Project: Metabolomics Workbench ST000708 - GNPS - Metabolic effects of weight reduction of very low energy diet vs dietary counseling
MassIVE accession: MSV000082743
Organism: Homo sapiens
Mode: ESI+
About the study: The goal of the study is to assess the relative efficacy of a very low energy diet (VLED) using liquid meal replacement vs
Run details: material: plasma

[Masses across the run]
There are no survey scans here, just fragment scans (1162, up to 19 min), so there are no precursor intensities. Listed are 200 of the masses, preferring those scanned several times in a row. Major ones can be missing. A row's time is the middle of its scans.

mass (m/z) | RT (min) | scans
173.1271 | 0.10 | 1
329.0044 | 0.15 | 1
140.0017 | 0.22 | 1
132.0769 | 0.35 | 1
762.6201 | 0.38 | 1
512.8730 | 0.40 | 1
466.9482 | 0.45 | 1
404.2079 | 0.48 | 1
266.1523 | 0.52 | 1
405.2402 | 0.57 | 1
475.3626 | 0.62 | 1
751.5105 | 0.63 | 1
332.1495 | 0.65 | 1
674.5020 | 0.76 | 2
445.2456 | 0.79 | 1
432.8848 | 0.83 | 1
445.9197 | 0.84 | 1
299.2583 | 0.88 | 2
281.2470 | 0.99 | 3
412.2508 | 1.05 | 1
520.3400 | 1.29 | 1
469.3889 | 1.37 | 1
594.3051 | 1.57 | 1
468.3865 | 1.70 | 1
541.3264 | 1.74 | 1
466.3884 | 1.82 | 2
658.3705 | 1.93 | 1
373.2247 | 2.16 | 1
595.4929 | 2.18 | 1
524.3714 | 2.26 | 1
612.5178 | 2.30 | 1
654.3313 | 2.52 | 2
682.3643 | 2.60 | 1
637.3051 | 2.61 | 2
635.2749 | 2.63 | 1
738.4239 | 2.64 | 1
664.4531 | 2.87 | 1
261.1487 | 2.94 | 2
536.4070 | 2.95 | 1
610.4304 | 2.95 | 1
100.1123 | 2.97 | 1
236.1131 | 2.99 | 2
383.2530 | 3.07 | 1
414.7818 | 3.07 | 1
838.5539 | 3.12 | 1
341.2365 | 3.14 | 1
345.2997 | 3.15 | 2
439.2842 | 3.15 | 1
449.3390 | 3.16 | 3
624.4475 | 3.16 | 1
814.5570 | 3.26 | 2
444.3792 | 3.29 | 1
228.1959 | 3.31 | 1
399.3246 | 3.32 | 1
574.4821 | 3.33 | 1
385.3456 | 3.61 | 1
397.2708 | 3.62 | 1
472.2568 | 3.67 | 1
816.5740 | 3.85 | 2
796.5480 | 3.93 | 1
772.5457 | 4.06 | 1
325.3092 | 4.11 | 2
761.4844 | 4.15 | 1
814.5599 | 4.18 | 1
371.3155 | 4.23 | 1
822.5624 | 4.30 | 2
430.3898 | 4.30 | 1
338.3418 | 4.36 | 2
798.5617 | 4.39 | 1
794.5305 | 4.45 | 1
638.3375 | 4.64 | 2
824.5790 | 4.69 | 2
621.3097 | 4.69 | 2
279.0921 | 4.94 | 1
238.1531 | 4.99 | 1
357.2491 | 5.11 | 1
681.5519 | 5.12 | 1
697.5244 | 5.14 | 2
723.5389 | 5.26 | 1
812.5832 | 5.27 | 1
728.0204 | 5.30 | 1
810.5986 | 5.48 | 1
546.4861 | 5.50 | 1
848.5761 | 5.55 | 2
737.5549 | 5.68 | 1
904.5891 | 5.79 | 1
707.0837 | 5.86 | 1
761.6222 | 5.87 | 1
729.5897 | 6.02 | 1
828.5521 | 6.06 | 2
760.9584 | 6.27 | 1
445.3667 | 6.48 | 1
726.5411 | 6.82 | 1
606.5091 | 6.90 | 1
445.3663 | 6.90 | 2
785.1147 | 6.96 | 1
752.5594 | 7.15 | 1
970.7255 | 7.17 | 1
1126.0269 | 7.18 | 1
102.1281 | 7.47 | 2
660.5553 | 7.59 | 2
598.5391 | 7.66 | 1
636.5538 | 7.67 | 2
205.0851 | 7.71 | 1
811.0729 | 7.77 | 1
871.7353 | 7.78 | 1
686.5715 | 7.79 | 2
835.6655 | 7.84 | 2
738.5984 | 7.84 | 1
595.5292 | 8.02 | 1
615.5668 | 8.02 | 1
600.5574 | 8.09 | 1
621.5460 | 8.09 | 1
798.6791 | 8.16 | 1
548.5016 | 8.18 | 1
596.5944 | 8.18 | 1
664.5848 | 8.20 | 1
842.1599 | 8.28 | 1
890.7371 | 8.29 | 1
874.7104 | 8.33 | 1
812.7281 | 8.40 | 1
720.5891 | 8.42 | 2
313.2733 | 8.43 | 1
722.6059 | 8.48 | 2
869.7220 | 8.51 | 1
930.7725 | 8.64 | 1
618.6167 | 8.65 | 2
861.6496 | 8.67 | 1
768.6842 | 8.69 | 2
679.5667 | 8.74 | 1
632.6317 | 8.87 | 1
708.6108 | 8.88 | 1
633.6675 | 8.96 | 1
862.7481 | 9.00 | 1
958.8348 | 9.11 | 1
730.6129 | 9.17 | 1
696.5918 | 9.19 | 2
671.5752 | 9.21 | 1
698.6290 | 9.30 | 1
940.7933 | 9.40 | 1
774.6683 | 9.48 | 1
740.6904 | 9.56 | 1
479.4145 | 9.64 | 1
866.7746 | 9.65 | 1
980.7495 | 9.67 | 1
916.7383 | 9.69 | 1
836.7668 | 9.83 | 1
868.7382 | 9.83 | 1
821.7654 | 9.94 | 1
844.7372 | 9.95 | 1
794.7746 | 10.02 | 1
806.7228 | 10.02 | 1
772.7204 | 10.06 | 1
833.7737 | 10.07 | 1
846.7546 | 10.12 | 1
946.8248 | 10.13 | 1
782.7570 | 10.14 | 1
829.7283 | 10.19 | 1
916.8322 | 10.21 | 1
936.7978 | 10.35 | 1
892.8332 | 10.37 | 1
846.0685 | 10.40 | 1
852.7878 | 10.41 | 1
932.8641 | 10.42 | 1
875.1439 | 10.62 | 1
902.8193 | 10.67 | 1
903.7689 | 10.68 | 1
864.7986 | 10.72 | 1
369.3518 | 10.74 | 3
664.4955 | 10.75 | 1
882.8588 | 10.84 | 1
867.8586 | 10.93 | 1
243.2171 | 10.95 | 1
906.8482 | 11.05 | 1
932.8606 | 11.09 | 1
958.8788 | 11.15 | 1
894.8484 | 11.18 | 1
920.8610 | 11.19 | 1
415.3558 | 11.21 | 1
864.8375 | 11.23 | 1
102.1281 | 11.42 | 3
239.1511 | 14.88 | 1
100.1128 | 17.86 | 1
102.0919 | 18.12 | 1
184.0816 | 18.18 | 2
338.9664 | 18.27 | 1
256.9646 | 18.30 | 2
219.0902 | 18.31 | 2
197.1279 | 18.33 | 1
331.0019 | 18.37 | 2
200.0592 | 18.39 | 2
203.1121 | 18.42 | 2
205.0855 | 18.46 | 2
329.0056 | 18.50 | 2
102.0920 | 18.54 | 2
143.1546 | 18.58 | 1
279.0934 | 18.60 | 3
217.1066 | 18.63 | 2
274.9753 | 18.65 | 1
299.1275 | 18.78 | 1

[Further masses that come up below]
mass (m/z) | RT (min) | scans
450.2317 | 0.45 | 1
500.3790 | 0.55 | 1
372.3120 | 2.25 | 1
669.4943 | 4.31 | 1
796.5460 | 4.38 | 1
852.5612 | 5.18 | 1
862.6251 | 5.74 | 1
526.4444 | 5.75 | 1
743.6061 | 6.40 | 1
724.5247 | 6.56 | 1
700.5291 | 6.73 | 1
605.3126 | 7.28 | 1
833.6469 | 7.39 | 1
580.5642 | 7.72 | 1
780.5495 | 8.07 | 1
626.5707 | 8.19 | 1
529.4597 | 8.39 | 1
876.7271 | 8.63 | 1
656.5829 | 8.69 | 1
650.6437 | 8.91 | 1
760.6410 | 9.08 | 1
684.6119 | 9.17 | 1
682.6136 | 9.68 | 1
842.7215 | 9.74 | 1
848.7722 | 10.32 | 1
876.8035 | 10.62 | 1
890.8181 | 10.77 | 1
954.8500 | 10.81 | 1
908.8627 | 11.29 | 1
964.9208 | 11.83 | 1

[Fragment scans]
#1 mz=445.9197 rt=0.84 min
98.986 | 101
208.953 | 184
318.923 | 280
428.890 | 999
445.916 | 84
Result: Likely Tris(1,3-dichloro-2-propyl) phosphate, O=P(OC(CCl)CCl)(OC(CCl)CCl)OC(CCl)CCl (C9H15Cl6O4P, [M+NH4]+).
Possible structures for C9H15Cl6O4P [M+NH4]+ (probability): Tris(1,3-dichloro-2-propyl) phosphate, O=P(OC(CCl)CCl)(OC(CCl)CCl)OC(CCl)CCl 0.74 | tris(2,3-dichloropropyl) phosphate, O=P(OCC(Cl)CCl)(OCC(Cl)CCl)OCC(Cl)CCl 0.07 | other 0.19
Annotated peaks: 208.953: C3H8Cl2O4P+ | 428.890: C9H16Cl6O4P+ (loss of NH3) | 445.916: C9H19Cl6NO4P+ (precursor)

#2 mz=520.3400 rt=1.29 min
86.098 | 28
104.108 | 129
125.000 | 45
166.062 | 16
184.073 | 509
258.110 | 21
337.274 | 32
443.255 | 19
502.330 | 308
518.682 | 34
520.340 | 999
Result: Fragments are those of a lysophosphatidylcholine. Mass fits LPC 18:2, C26H50NO7P, as [M+H]+. Double-bond position and branching are not determined.
Annotated peaks: 104.108: C5H14NO+ | 125.000: C2H6O4P+ | 184.073: C5H15NO4P+ | 258.110: C8H21NO6P+ | 337.274: C21H37O3+ | 502.330: C26H49NO6P+ (loss of H2O) | 520.340: C26H51NO7P+ (precursor)

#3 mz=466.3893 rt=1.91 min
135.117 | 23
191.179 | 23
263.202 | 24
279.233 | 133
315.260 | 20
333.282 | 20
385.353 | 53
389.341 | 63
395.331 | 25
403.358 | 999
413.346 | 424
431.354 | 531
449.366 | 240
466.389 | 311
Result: A weak lead: FA 28:4;O2, C28H48O4, [M+NH4]+.
Annotated peaks: 279.233: C18H31O2+ | 389.341: C26H45O2+ (loss of C2H7NO2) | 403.358: C27H47O2+ (loss of CH5NO2) | 431.354: C28H47O3+ (loss of H2O + NH3) | 466.389: C28H52NO4+ (precursor)

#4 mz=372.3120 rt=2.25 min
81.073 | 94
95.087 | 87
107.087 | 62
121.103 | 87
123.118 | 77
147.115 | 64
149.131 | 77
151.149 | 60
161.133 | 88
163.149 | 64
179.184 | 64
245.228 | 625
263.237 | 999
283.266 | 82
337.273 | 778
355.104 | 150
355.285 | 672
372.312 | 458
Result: [M+NH4]+ of MG 18:2, C21H38O4.
Annotated peaks: 149.131: C11H17+ | 151.149: C11H19+ | 161.133: C12H17+ | 163.149: C12H19+ | 245.228: C18H29+ | 263.237: C18H31O+ | 337.273: C21H37O3+ (loss of H2O + NH3) | 355.285: C21H39O4+ (loss of NH3) | 372.312: C21H42NO4+ (precursor)

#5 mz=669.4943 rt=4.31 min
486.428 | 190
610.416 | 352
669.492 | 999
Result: A weak lead: SM 30:1;O2, C35H71N2O6P, [M+Na]+.
Annotated peaks: 610.416: C32H62NNaO6P+ (loss of C3H9N) | 669.492: C35H71N2NaO6P+ (precursor)

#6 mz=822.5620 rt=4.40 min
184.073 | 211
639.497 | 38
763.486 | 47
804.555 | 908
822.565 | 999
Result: Likely the lipid PC 38:6;O (C46H80NO9P, [M+H]+).
Annotated peaks: 184.073: C5H15NO4P+ | 763.486: C43H72O9P+ (loss of C3H9N) | 804.555: C46H79NO8P+ (loss of H2O) | 822.565: C46H81NO9P+ (precursor)

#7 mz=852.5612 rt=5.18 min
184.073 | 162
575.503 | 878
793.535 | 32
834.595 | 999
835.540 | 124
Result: phosphatidylinositol; PI 34:2; C43H79O13P; [M+NH4]+.
Annotated peaks: 575.503: C37H67O4+

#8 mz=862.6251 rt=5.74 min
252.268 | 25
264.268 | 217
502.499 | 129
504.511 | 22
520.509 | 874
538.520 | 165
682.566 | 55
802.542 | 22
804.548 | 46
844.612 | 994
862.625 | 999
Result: A weak lead: Hex2Cer 34:1;O2, C46H87NO13, [M+H]+.
Annotated peaks: 264.268: C18H34N+ | 502.499: C34H64NO+ | 520.509: C34H66NO2+ | 538.520: C34H68NO3+ | 804.548: C42H78NO13+ (loss of C4H10) | 844.612: C46H86NO12+ (loss of H2O) | 862.625: C46H88NO13+ (precursor)

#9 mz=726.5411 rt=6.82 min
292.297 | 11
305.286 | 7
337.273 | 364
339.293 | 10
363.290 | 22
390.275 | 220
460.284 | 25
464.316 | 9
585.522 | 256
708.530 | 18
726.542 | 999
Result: [M+H]+ of PE O-36:4, C41H76NO7P.
Annotated peaks: 337.273: C21H37O3+ | 363.290: C23H39O3+ | 390.275: C20H41NO4P+ | 460.284: C23H43NO6P+ | 585.522: C39H69O3+ | 708.530: C41H75NO6P+ (loss of H2O) | 726.542: C41H77NO7P+ (precursor)

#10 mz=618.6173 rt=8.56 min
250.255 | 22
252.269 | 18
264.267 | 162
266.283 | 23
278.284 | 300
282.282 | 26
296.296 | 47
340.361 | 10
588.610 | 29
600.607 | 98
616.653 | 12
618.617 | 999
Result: [M+H-H2O]+ of Cer 41:1;O2, C41H81NO3 (rule-based lipid annotation).
Annotated peaks: 252.269: C17H34N+ | 264.267: C18H34N+ | 266.283: C18H36N+ | 278.284: C19H36N+ | 296.296: C19H38NO+ | 588.610: C40H78NO+ (loss of CH2O) | 600.607: C41H78NO+ (loss of H2O) | 618.617: C41H80NO2+ (precursor)

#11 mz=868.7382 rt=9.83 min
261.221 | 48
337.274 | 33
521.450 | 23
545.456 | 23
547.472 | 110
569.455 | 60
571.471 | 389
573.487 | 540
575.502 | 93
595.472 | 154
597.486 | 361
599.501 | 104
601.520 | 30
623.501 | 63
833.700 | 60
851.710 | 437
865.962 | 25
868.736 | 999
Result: Lipid: TG 52:6 (C55H94O6, [M+NH4]+).
Annotated peaks: 261.221: C18H29O+ | 337.274: C21H37O3+ | 545.456: C35H61O4+ | 547.472: C35H63O4+ | 569.455: C37H61O4+ | 571.471: C37H63O4+ | 573.487: C37H65O4+ | 575.502: C37H67O4+ | 595.472: C39H63O4+ | 597.486: C39H65O4+ | 599.501: C39H67O4+ | 601.520: C39H69O4+ | 623.501: C41H67O4+ | 833.700: C55H93O5+ (loss of H2O + NH3) | 851.710: C55H95O6+ (loss of NH3) | 868.736: C55H98NO6+ (precursor)

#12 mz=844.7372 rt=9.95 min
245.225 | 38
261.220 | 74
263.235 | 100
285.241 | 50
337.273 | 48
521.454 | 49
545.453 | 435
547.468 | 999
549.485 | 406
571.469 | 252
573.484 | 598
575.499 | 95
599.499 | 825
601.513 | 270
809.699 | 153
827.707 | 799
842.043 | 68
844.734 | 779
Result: [M+NH4]+ of TG 50:4, C53H94O6 (rule-based lipid annotation). Only the total of carbons and double bonds is known.
Annotated peaks: 261.220: C18H29O+ | 263.235: C18H31O+ | 285.241: C17H33O3+ | 337.273: C21H37O3+ | 521.454: C33H61O4+ | 545.453: C35H61O4+ | 547.468: C35H63O4+ | 549.485: C35H65O4+ | 571.469: C37H63O4+ | 573.484: C37H65O4+ | 575.499: C37H67O4+ | 599.499: C39H67O4+ | 809.699: C53H93O5+ (loss of H2O + NH3) | 827.707: C53H95O6+ (loss of NH3) | 844.734: C53H98NO6+ (precursor)

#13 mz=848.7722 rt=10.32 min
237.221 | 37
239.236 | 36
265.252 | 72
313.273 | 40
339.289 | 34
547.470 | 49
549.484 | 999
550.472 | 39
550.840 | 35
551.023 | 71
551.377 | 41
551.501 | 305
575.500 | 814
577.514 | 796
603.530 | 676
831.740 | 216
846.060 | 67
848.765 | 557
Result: triacylglycerol; TG 50:2; C53H98O6; [M+NH4]+. Only the total of carbons and double bonds is known.
Annotated peaks: 265.252: C18H33O+ | 313.273: C19H37O3+ | 547.470: C35H63O4+ | 549.484: C35H65O4+ | 551.501: C35H67O4+ | 575.500: C37H67O4+ | 603.530: C39H71O4+ | 831.740: C53H99O6+ (loss of NH3) | 848.765: C53H102NO6+ (precursor)

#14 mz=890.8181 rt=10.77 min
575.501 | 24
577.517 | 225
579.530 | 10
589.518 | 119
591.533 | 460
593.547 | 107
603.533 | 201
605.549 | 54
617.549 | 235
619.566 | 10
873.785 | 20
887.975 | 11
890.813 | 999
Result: Lipid: TG 53:2 (C56H104O6, [M+NH4]+).
Annotated peaks: 575.501: C37H67O4+ | 577.517: C37H69O4+ | 589.518: C38H69O4+ | 591.533: C38H71O4+ | 593.547: C38H73O4+ | 603.533: C39H71O4+ | 605.549: C39H73O4+ | 617.549: C40H73O4+ | 873.785: C56H105O6+ (loss of NH3) | 890.813: C56H108NO6+ (precursor)

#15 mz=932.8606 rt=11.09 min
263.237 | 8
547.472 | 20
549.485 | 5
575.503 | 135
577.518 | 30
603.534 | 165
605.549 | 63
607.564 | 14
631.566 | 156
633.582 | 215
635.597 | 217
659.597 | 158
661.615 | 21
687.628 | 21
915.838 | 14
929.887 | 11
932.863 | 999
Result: [M+NH4]+ of TG 56:2, C59H110O6 (rule-based lipid annotation).
Annotated peaks: 547.472: C35H63O4+ | 575.503: C37H67O4+ | 577.518: C37H69O4+ | 603.534: C39H71O4+ | 605.549: C39H73O4+ | 607.564: C39H75O4+ | 631.566: C41H75O4+ | 633.582: C41H77O4+ | 635.597: C41H79O4+ | 659.597: C43H79O4+ | 661.615: C43H81O4+ | 687.628: C45H83O4+ | 915.838: C59H111O6+ (loss of NH3) | 932.863: C59H114NO6+ (precursor)

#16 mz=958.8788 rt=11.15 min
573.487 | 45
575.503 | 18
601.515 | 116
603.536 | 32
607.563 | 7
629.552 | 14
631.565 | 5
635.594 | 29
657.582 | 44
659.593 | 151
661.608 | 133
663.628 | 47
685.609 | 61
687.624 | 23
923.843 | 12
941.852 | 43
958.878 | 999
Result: triacylglycerol; TG 58:3; C61H112O6; [M+NH4]+.
Annotated peaks: 573.487: C37H65O4+ | 575.503: C37H67O4+ | 601.515: C39H69O4+ | 603.536: C39H71O4+ | 607.563: C39H75O4+ | 629.552: C41H73O4+ | 635.594: C41H79O4+ | 657.582: C43H77O4+ | 659.593: C43H79O4+ | 661.608: C43H81O4+ | 663.628: C43H83O4+ | 685.609: C45H81O4+ | 687.624: C45H83O4+ | 923.843: C61H111O5+ (loss of H2O + NH3) | 941.852: C61H113O6+ (loss of NH3) | 958.878: C61H116NO6+ (precursor)

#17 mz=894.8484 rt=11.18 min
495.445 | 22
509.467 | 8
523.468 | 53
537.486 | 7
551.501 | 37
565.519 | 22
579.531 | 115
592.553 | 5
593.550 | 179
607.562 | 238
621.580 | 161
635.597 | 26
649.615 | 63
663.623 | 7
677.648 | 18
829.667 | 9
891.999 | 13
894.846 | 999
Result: [M+NH4]+ of TG 53:0, C56H108O6 (rule-based lipid annotation).
Annotated peaks: 523.468: C33H63O4+ | 551.501: C35H67O4+ | 565.519: C36H69O4+ | 579.531: C37H71O4+ | 593.550: C38H73O4+ | 607.562: C39H75O4+ | 621.580: C40H77O4+ | 635.597: C41H79O4+ | 649.615: C42H81O4+ | 677.648: C44H85O4+ | 894.846: C56H112NO6+ (precursor)

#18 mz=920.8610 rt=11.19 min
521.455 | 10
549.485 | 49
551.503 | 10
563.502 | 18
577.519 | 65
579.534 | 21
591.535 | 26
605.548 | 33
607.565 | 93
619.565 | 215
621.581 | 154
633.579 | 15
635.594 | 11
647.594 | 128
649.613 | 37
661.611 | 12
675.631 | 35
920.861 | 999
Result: [M+NH4]+ of TG 55:1, C58H110O6 (rule-based lipid annotation).
Annotated peaks: 521.455: C33H61O4+ | 549.485: C35H65O4+ | 551.503: C35H67O4+ | 563.502: C36H67O4+ | 577.519: C37H69O4+ | 579.534: C37H71O4+ | 591.535: C38H71O4+ | 605.548: C39H73O4+ | 607.565: C39H75O4+ | 619.565: C40H75O4+ | 621.581: C40H77O4+ | 633.579: C41H77O4+ | 635.594: C41H79O4+ | 647.594: C42H79O4+ | 649.613: C42H81O4+ | 661.611: C43H81O4+ | 675.631: C44H83O4+ | 920.861: C58H114NO6+ (precursor)

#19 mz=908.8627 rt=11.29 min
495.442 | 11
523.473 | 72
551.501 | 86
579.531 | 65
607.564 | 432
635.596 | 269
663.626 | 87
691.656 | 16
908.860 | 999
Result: Level 3: TG 54:0 | C57H110O6 | [M+NH4]+.
Annotated peaks: 523.473: C33H63O4+ | 551.501: C35H67O4+ | 579.531: C37H71O4+ | 607.564: C39H75O4+ | 635.596: C41H79O4+ | 663.626: C43H83O4+ | 908.860: C57H114NO6+ (precursor)

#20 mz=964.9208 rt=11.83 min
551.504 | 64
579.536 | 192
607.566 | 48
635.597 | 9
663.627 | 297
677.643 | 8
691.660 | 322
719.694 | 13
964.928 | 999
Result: Level 3: TG 58:0 | C61H118O6 | [M+NH4]+.
Annotated peaks: 551.504: C35H67O4+ | 579.536: C37H71O4+ | 607.566: C39H75O4+ | 663.627: C43H83O4+ | 691.660: C45H87O4+ | 719.694: C47H91O4+ | 964.928: C61H122NO6+ (precursor)

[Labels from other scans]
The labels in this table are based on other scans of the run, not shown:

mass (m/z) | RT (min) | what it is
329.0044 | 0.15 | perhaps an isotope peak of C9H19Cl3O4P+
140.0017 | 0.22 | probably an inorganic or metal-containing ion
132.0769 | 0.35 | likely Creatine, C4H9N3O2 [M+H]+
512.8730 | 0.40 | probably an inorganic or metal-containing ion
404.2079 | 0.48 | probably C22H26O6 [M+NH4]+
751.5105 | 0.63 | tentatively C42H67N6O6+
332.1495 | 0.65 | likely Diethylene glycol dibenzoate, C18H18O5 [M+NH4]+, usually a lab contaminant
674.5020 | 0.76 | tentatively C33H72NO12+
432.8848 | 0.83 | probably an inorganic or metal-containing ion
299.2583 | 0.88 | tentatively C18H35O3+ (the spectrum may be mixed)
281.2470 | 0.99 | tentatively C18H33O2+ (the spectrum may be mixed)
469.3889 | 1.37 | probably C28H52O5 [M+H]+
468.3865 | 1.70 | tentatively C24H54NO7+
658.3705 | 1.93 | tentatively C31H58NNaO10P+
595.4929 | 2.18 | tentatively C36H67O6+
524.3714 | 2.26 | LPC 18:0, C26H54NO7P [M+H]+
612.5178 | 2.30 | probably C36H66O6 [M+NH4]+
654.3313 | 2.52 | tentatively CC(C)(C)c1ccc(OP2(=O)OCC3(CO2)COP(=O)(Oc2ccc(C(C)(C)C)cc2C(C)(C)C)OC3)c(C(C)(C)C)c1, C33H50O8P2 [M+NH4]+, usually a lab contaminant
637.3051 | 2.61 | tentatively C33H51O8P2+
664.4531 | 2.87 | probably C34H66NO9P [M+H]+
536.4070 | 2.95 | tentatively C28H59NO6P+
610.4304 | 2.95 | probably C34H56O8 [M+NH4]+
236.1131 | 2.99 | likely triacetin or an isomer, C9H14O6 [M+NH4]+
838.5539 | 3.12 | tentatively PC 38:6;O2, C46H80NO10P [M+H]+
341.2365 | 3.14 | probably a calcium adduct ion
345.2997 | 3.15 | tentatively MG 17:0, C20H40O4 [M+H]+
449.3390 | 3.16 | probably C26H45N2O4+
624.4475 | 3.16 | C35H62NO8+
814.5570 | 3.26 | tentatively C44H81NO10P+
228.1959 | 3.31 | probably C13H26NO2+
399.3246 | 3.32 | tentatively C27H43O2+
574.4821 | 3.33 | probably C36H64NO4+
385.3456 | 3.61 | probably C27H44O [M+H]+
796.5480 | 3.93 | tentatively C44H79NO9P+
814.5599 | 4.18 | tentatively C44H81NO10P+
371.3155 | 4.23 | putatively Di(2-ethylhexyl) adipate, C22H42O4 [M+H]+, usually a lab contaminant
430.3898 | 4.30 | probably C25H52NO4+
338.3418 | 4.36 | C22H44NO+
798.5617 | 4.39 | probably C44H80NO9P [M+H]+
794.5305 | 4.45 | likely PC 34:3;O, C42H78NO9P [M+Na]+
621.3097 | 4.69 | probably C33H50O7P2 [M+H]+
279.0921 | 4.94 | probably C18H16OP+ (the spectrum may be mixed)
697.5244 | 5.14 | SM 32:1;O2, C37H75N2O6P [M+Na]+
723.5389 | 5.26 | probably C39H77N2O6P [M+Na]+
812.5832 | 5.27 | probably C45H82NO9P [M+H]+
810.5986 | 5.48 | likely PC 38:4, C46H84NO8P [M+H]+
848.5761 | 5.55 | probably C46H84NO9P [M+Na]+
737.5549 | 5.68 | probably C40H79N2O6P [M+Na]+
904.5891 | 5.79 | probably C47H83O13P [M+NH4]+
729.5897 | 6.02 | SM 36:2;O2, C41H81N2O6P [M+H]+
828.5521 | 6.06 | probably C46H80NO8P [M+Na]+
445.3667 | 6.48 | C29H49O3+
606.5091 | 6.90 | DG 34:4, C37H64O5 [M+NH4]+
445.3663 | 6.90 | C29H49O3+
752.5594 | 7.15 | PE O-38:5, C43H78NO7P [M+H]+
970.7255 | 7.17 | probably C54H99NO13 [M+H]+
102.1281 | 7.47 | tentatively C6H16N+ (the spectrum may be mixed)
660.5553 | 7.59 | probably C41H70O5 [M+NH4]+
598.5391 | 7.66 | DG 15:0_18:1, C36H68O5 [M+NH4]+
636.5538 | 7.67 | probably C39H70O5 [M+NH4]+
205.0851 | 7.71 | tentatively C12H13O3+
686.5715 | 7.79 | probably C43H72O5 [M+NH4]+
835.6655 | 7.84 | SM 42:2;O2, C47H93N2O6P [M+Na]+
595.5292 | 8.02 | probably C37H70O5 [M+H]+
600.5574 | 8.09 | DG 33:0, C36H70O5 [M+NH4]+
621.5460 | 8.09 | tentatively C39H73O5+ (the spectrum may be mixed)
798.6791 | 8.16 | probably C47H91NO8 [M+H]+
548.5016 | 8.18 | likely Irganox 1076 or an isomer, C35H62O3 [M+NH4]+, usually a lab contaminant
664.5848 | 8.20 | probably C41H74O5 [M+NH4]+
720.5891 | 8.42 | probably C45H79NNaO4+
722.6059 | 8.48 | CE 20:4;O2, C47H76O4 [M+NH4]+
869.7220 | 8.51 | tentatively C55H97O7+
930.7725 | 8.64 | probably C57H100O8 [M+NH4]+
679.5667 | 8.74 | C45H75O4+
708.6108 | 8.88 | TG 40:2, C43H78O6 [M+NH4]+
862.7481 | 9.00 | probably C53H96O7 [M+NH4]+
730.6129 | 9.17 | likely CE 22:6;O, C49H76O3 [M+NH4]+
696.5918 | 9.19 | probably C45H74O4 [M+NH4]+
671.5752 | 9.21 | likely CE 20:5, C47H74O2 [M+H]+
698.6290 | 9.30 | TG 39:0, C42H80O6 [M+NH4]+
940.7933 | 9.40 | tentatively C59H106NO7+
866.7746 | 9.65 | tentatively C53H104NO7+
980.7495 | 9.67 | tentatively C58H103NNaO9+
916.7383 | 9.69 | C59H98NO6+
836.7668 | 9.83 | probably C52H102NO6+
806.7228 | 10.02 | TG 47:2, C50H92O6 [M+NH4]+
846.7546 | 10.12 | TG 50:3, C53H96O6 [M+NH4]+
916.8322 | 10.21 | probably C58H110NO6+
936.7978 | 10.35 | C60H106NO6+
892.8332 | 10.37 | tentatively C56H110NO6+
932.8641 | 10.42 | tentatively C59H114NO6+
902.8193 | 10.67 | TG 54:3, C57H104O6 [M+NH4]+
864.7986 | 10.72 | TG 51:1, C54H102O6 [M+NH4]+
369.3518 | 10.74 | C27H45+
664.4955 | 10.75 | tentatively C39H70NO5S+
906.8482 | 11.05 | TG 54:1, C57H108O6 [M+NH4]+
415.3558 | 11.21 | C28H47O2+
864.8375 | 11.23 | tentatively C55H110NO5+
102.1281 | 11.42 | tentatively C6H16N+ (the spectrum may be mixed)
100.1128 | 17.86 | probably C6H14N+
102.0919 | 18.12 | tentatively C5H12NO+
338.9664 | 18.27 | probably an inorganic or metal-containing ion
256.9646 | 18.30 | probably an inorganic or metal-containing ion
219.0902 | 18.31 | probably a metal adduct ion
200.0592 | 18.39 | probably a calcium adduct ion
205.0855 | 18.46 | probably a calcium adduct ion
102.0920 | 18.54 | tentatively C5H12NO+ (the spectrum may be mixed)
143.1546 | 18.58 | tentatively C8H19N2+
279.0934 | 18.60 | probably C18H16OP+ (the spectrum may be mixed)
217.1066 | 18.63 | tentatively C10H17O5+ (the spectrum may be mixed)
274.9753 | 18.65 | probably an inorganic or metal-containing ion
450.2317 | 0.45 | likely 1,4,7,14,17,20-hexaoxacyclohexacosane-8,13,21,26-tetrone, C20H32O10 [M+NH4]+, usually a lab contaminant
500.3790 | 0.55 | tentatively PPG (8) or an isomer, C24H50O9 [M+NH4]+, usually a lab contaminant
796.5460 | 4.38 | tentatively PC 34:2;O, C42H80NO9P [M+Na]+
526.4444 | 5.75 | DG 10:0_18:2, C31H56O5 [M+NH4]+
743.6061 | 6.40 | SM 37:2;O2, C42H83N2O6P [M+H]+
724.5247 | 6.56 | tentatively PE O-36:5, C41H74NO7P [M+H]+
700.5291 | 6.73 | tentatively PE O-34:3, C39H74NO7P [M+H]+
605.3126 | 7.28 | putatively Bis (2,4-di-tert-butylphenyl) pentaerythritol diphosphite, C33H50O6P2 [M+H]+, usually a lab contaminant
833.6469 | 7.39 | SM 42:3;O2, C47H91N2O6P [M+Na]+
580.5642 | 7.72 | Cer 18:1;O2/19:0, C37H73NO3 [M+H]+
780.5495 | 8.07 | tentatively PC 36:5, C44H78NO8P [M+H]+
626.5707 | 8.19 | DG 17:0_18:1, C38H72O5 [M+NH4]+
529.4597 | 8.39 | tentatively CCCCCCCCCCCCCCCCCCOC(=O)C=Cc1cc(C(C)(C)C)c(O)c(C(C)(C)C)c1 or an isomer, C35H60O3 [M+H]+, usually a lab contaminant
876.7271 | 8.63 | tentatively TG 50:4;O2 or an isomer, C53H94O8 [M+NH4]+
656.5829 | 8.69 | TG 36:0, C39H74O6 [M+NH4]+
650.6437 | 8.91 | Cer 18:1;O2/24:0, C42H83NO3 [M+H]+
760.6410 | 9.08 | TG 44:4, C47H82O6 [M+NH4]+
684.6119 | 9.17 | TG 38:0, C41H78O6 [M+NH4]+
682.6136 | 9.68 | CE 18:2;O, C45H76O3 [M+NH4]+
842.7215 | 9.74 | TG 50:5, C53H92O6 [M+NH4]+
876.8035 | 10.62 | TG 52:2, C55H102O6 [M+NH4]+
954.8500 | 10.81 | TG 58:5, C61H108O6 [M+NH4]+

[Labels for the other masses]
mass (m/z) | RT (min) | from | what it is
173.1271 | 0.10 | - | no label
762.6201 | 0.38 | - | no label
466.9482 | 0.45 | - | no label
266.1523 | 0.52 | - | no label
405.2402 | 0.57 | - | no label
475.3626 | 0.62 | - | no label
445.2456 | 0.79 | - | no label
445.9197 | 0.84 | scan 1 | likely Tris(1,3-dichloro-2-propyl) phosphate, C9H15Cl6O4P [M+NH4]+, usually a lab contaminant
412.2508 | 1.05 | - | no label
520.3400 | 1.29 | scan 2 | LPC 18:2, C26H50NO7P [M+H]+
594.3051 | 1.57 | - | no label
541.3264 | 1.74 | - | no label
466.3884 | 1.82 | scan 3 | tentatively FA 28:4;O2, C28H48O4 [M+NH4]+
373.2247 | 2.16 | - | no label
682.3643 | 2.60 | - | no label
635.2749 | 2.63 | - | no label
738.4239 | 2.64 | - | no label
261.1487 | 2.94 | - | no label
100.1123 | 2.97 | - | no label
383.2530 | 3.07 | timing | probably [M+K]+ of the molecule that gives 345.2997 (tentatively MG 17:0)
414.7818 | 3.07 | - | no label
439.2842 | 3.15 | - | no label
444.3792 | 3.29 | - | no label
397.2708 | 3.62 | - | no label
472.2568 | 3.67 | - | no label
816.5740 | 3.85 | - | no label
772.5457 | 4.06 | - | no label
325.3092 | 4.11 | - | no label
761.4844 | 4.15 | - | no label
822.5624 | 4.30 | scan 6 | likely PC 38:6;O, C46H80NO9P [M+H]+
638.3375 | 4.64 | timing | probably [M+NH4]+ of the molecule that gives 621.3097 (C33H50O7P2)
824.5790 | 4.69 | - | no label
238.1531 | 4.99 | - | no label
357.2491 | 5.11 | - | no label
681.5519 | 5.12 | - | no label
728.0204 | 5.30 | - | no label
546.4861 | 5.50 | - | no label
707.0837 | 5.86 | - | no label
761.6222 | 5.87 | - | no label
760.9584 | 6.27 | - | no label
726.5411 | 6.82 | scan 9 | PE O-36:4, C41H76NO7P [M+H]+
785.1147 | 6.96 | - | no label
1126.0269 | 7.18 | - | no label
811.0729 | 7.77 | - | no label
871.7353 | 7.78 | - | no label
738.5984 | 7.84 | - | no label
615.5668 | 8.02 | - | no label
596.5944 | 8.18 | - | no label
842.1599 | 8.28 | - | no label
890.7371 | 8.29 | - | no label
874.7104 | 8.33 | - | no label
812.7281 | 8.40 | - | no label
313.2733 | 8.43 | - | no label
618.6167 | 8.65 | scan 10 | Cer 41:1;O2, C41H81NO3 [M+H-H2O]+
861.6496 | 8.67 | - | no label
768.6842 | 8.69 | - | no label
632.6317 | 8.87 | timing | probably [M+H-H2O]+ of the molecule that gives 650.6437 (Cer 18:1;O2/24:0)
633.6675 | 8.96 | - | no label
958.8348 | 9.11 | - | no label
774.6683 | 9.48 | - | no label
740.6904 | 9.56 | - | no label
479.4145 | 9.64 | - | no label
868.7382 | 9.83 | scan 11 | TG 52:6, C55H94O6 [M+NH4]+
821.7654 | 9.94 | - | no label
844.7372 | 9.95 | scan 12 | TG 50:4, C53H94O6 [M+NH4]+
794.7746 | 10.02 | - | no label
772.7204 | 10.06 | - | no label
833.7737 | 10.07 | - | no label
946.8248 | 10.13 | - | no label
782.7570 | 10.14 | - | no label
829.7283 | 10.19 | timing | probably [M+H]+ of the molecule that gives 846.7546 (TG 50:3)
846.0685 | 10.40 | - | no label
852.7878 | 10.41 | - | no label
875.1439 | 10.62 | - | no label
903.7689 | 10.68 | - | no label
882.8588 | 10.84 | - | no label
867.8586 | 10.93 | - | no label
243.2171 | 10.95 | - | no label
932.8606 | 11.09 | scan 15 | TG 56:2, C59H110O6 [M+NH4]+
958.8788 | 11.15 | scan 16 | TG 58:3, C61H112O6 [M+NH4]+
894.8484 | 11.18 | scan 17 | TG 53:0, C56H108O6 [M+NH4]+
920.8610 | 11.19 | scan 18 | TG 55:1, C58H110O6 [M+NH4]+
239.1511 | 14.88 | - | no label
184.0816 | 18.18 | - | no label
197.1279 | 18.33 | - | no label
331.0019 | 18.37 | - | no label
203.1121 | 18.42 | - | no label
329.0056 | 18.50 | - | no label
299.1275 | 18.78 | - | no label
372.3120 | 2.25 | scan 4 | MG 18:2, C21H38O4 [M+NH4]+
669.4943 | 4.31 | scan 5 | tentatively SM 30:1;O2, C35H71N2O6P [M+Na]+
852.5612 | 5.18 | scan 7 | PI 34:2, C43H79O13P [M+NH4]+
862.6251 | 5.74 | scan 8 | tentatively Hex2Cer 34:1;O2, C46H87NO13 [M+H]+
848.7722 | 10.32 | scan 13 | TG 50:2, C53H98O6 [M+NH4]+
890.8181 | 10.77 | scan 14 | TG 53:2, C56H104O6 [M+NH4]+
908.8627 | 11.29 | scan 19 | TG 54:0, C57H110O6 [M+NH4]+
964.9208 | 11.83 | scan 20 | TG 58:0, C61H118O6 [M+NH4]+

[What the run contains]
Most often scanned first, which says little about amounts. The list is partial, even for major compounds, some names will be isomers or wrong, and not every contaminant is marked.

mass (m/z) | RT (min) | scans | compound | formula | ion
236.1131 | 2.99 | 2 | likely triacetin or an isomer | C9H14O6 | [M+NH4]+
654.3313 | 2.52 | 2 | tentatively CC(C)(C)c1ccc(OP2(=O)OCC3(CO2)COP(=O)(Oc2ccc(C(C)(C)C)cc2C(C)(C)C)OC3)c(C(C)(C)C)c1, usually a lab contaminant | C33H50O8P2 | [M+NH4]+
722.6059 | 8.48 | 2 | CE 20:4;O2 | C47H76O4 | [M+NH4]+
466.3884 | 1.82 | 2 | tentatively FA 28:4;O2 | C28H48O4 | [M+NH4]+
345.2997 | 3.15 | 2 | tentatively MG 17:0 | C20H40O4 | [M+H]+
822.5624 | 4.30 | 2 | likely PC 38:6;O | C46H80NO9P | [M+H]+
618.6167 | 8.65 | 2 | Cer 41:1;O2 | C41H81NO3 | [M+H-H2O]+
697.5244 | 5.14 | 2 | SM 32:1;O2 | C37H75N2O6P | [M+Na]+
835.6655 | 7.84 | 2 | SM 42:2;O2 | C47H93N2O6P | [M+Na]+
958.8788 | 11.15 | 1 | TG 58:3 | C61H112O6 | [M+NH4]+
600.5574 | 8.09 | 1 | DG 33:0 | C36H70O5 | [M+NH4]+
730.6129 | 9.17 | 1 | likely CE 22:6;O | C49H76O3 | [M+NH4]+
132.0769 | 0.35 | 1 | likely Creatine | C4H9N3O2 | [M+H]+
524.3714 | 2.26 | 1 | LPC 18:0 | C26H54NO7P | [M+H]+
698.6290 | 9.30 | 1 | TG 39:0 | C42H80O6 | [M+NH4]+
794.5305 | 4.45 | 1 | likely PC 34:3;O | C42H78NO9P | [M+Na]+
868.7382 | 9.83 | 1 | TG 52:6 | C55H94O6 | [M+NH4]+
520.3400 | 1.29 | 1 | LPC 18:2 | C26H50NO7P | [M+H]+
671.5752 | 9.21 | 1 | likely CE 20:5 | C47H74O2 | [M+H]+
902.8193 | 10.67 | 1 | TG 54:3 | C57H104O6 | [M+NH4]+
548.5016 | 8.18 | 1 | likely Irganox 1076 or an isomer, usually a lab contaminant | C35H62O3 | [M+NH4]+
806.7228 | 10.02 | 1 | TG 47:2 | C50H92O6 | [M+NH4]+
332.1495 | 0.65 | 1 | likely Diethylene glycol dibenzoate, usually a lab contaminant | C18H18O5 | [M+NH4]+
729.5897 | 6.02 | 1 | SM 36:2;O2 | C41H81N2O6P | [M+H]+
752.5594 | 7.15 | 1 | PE O-38:5 | C43H78NO7P | [M+H]+
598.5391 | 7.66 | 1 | DG 15:0_18:1 | C36H68O5 | [M+NH4]+
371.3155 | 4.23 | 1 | putatively Di(2-ethylhexyl) adipate, usually a lab contaminant | C22H42O4 | [M+H]+
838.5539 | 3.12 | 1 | tentatively PC 38:6;O2 | C46H80NO10P | [M+H]+
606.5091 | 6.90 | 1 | DG 34:4 | C37H64O5 | [M+NH4]+
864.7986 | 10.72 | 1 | TG 51:1 | C54H102O6 | [M+NH4]+
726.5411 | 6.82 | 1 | PE O-36:4 | C41H76NO7P | [M+H]+
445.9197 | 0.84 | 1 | likely Tris(1,3-dichloro-2-propyl) phosphate, usually a lab contaminant | C9H15Cl6O4P | [M+NH4]+
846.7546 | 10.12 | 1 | TG 50:3 | C53H96O6 | [M+NH4]+
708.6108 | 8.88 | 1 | TG 40:2 | C43H78O6 | [M+NH4]+
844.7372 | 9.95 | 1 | TG 50:4 | C53H94O6 | [M+NH4]+
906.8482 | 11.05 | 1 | TG 54:1 | C57H108O6 | [M+NH4]+
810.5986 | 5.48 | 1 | likely PC 38:4 | C46H84NO8P | [M+H]+
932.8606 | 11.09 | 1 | TG 56:2 | C59H110O6 | [M+NH4]+
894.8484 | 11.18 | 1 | TG 53:0 | C56H108O6 | [M+NH4]+
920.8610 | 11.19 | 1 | TG 55:1 | C58H110O6 | [M+NH4]+
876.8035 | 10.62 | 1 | TG 52:2 | C55H102O6 | [M+NH4]+
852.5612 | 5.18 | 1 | PI 34:2 | C43H79O13P | [M+NH4]+
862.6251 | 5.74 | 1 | tentatively Hex2Cer 34:1;O2 | C46H87NO13 | [M+H]+
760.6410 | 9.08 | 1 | TG 44:4 | C47H82O6 | [M+NH4]+
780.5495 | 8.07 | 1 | tentatively PC 36:5 | C44H78NO8P | [M+H]+
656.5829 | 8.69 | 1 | TG 36:0 | C39H74O6 | [M+NH4]+
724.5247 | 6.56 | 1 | tentatively PE O-36:5 | C41H74NO7P | [M+H]+
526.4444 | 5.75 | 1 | DG 10:0_18:2 | C31H56O5 | [M+NH4]+
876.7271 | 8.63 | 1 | tentatively TG 50:4;O2 or an isomer | C53H94O8 | [M+NH4]+
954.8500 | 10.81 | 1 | TG 58:5 | C61H108O6 | [M+NH4]+
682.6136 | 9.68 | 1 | CE 18:2;O | C45H76O3 | [M+NH4]+
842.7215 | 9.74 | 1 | TG 50:5 | C53H92O6 | [M+NH4]+
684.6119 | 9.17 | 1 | TG 38:0 | C41H78O6 | [M+NH4]+
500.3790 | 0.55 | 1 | tentatively PPG (8) or an isomer, usually a lab contaminant | C24H50O9 | [M+NH4]+
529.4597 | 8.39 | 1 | tentatively CCCCCCCCCCCCCCCCCCOC(=O)C=Cc1cc(C(C)(C)C)c(O)c(C(C)(C)C)c1 or an isomer, usually a lab contaminant | C35H60O3 | [M+H]+
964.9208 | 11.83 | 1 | TG 58:0 | C61H118O6 | [M+NH4]+
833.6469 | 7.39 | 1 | SM 42:3;O2 | C47H91N2O6P | [M+Na]+
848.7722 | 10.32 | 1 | TG 50:2 | C53H98O6 | [M+NH4]+
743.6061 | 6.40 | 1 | SM 37:2;O2 | C42H83N2O6P | [M+H]+
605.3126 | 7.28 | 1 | putatively Bis (2,4-di-tert-butylphenyl) pentaerythritol diphosphite, usually a lab contaminant | C33H50O6P2 | [M+H]+
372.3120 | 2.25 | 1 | MG 18:2 | C21H38O4 | [M+NH4]+
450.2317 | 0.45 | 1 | likely 1,4,7,14,17,20-hexaoxacyclohexacosane-8,13,21,26-tetrone, usually a lab contaminant | C20H32O10 | [M+NH4]+
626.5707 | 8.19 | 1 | DG 17:0_18:1 | C38H72O5 | [M+NH4]+
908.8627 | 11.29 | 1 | TG 54:0 | C57H110O6 | [M+NH4]+
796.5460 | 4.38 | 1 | tentatively PC 34:2;O | C42H80NO9P | [M+Na]+
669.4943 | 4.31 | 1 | tentatively SM 30:1;O2 | C35H71N2O6P | [M+Na]+
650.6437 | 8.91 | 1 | Cer 18:1;O2/24:0 | C42H83NO3 | [M+H]+
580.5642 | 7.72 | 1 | Cer 18:1;O2/19:0 | C37H73NO3 | [M+H]+
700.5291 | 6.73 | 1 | tentatively PE O-34:3 | C39H74NO7P | [M+H]+
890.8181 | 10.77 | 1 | TG 53:2 | C56H104O6 | [M+NH4]+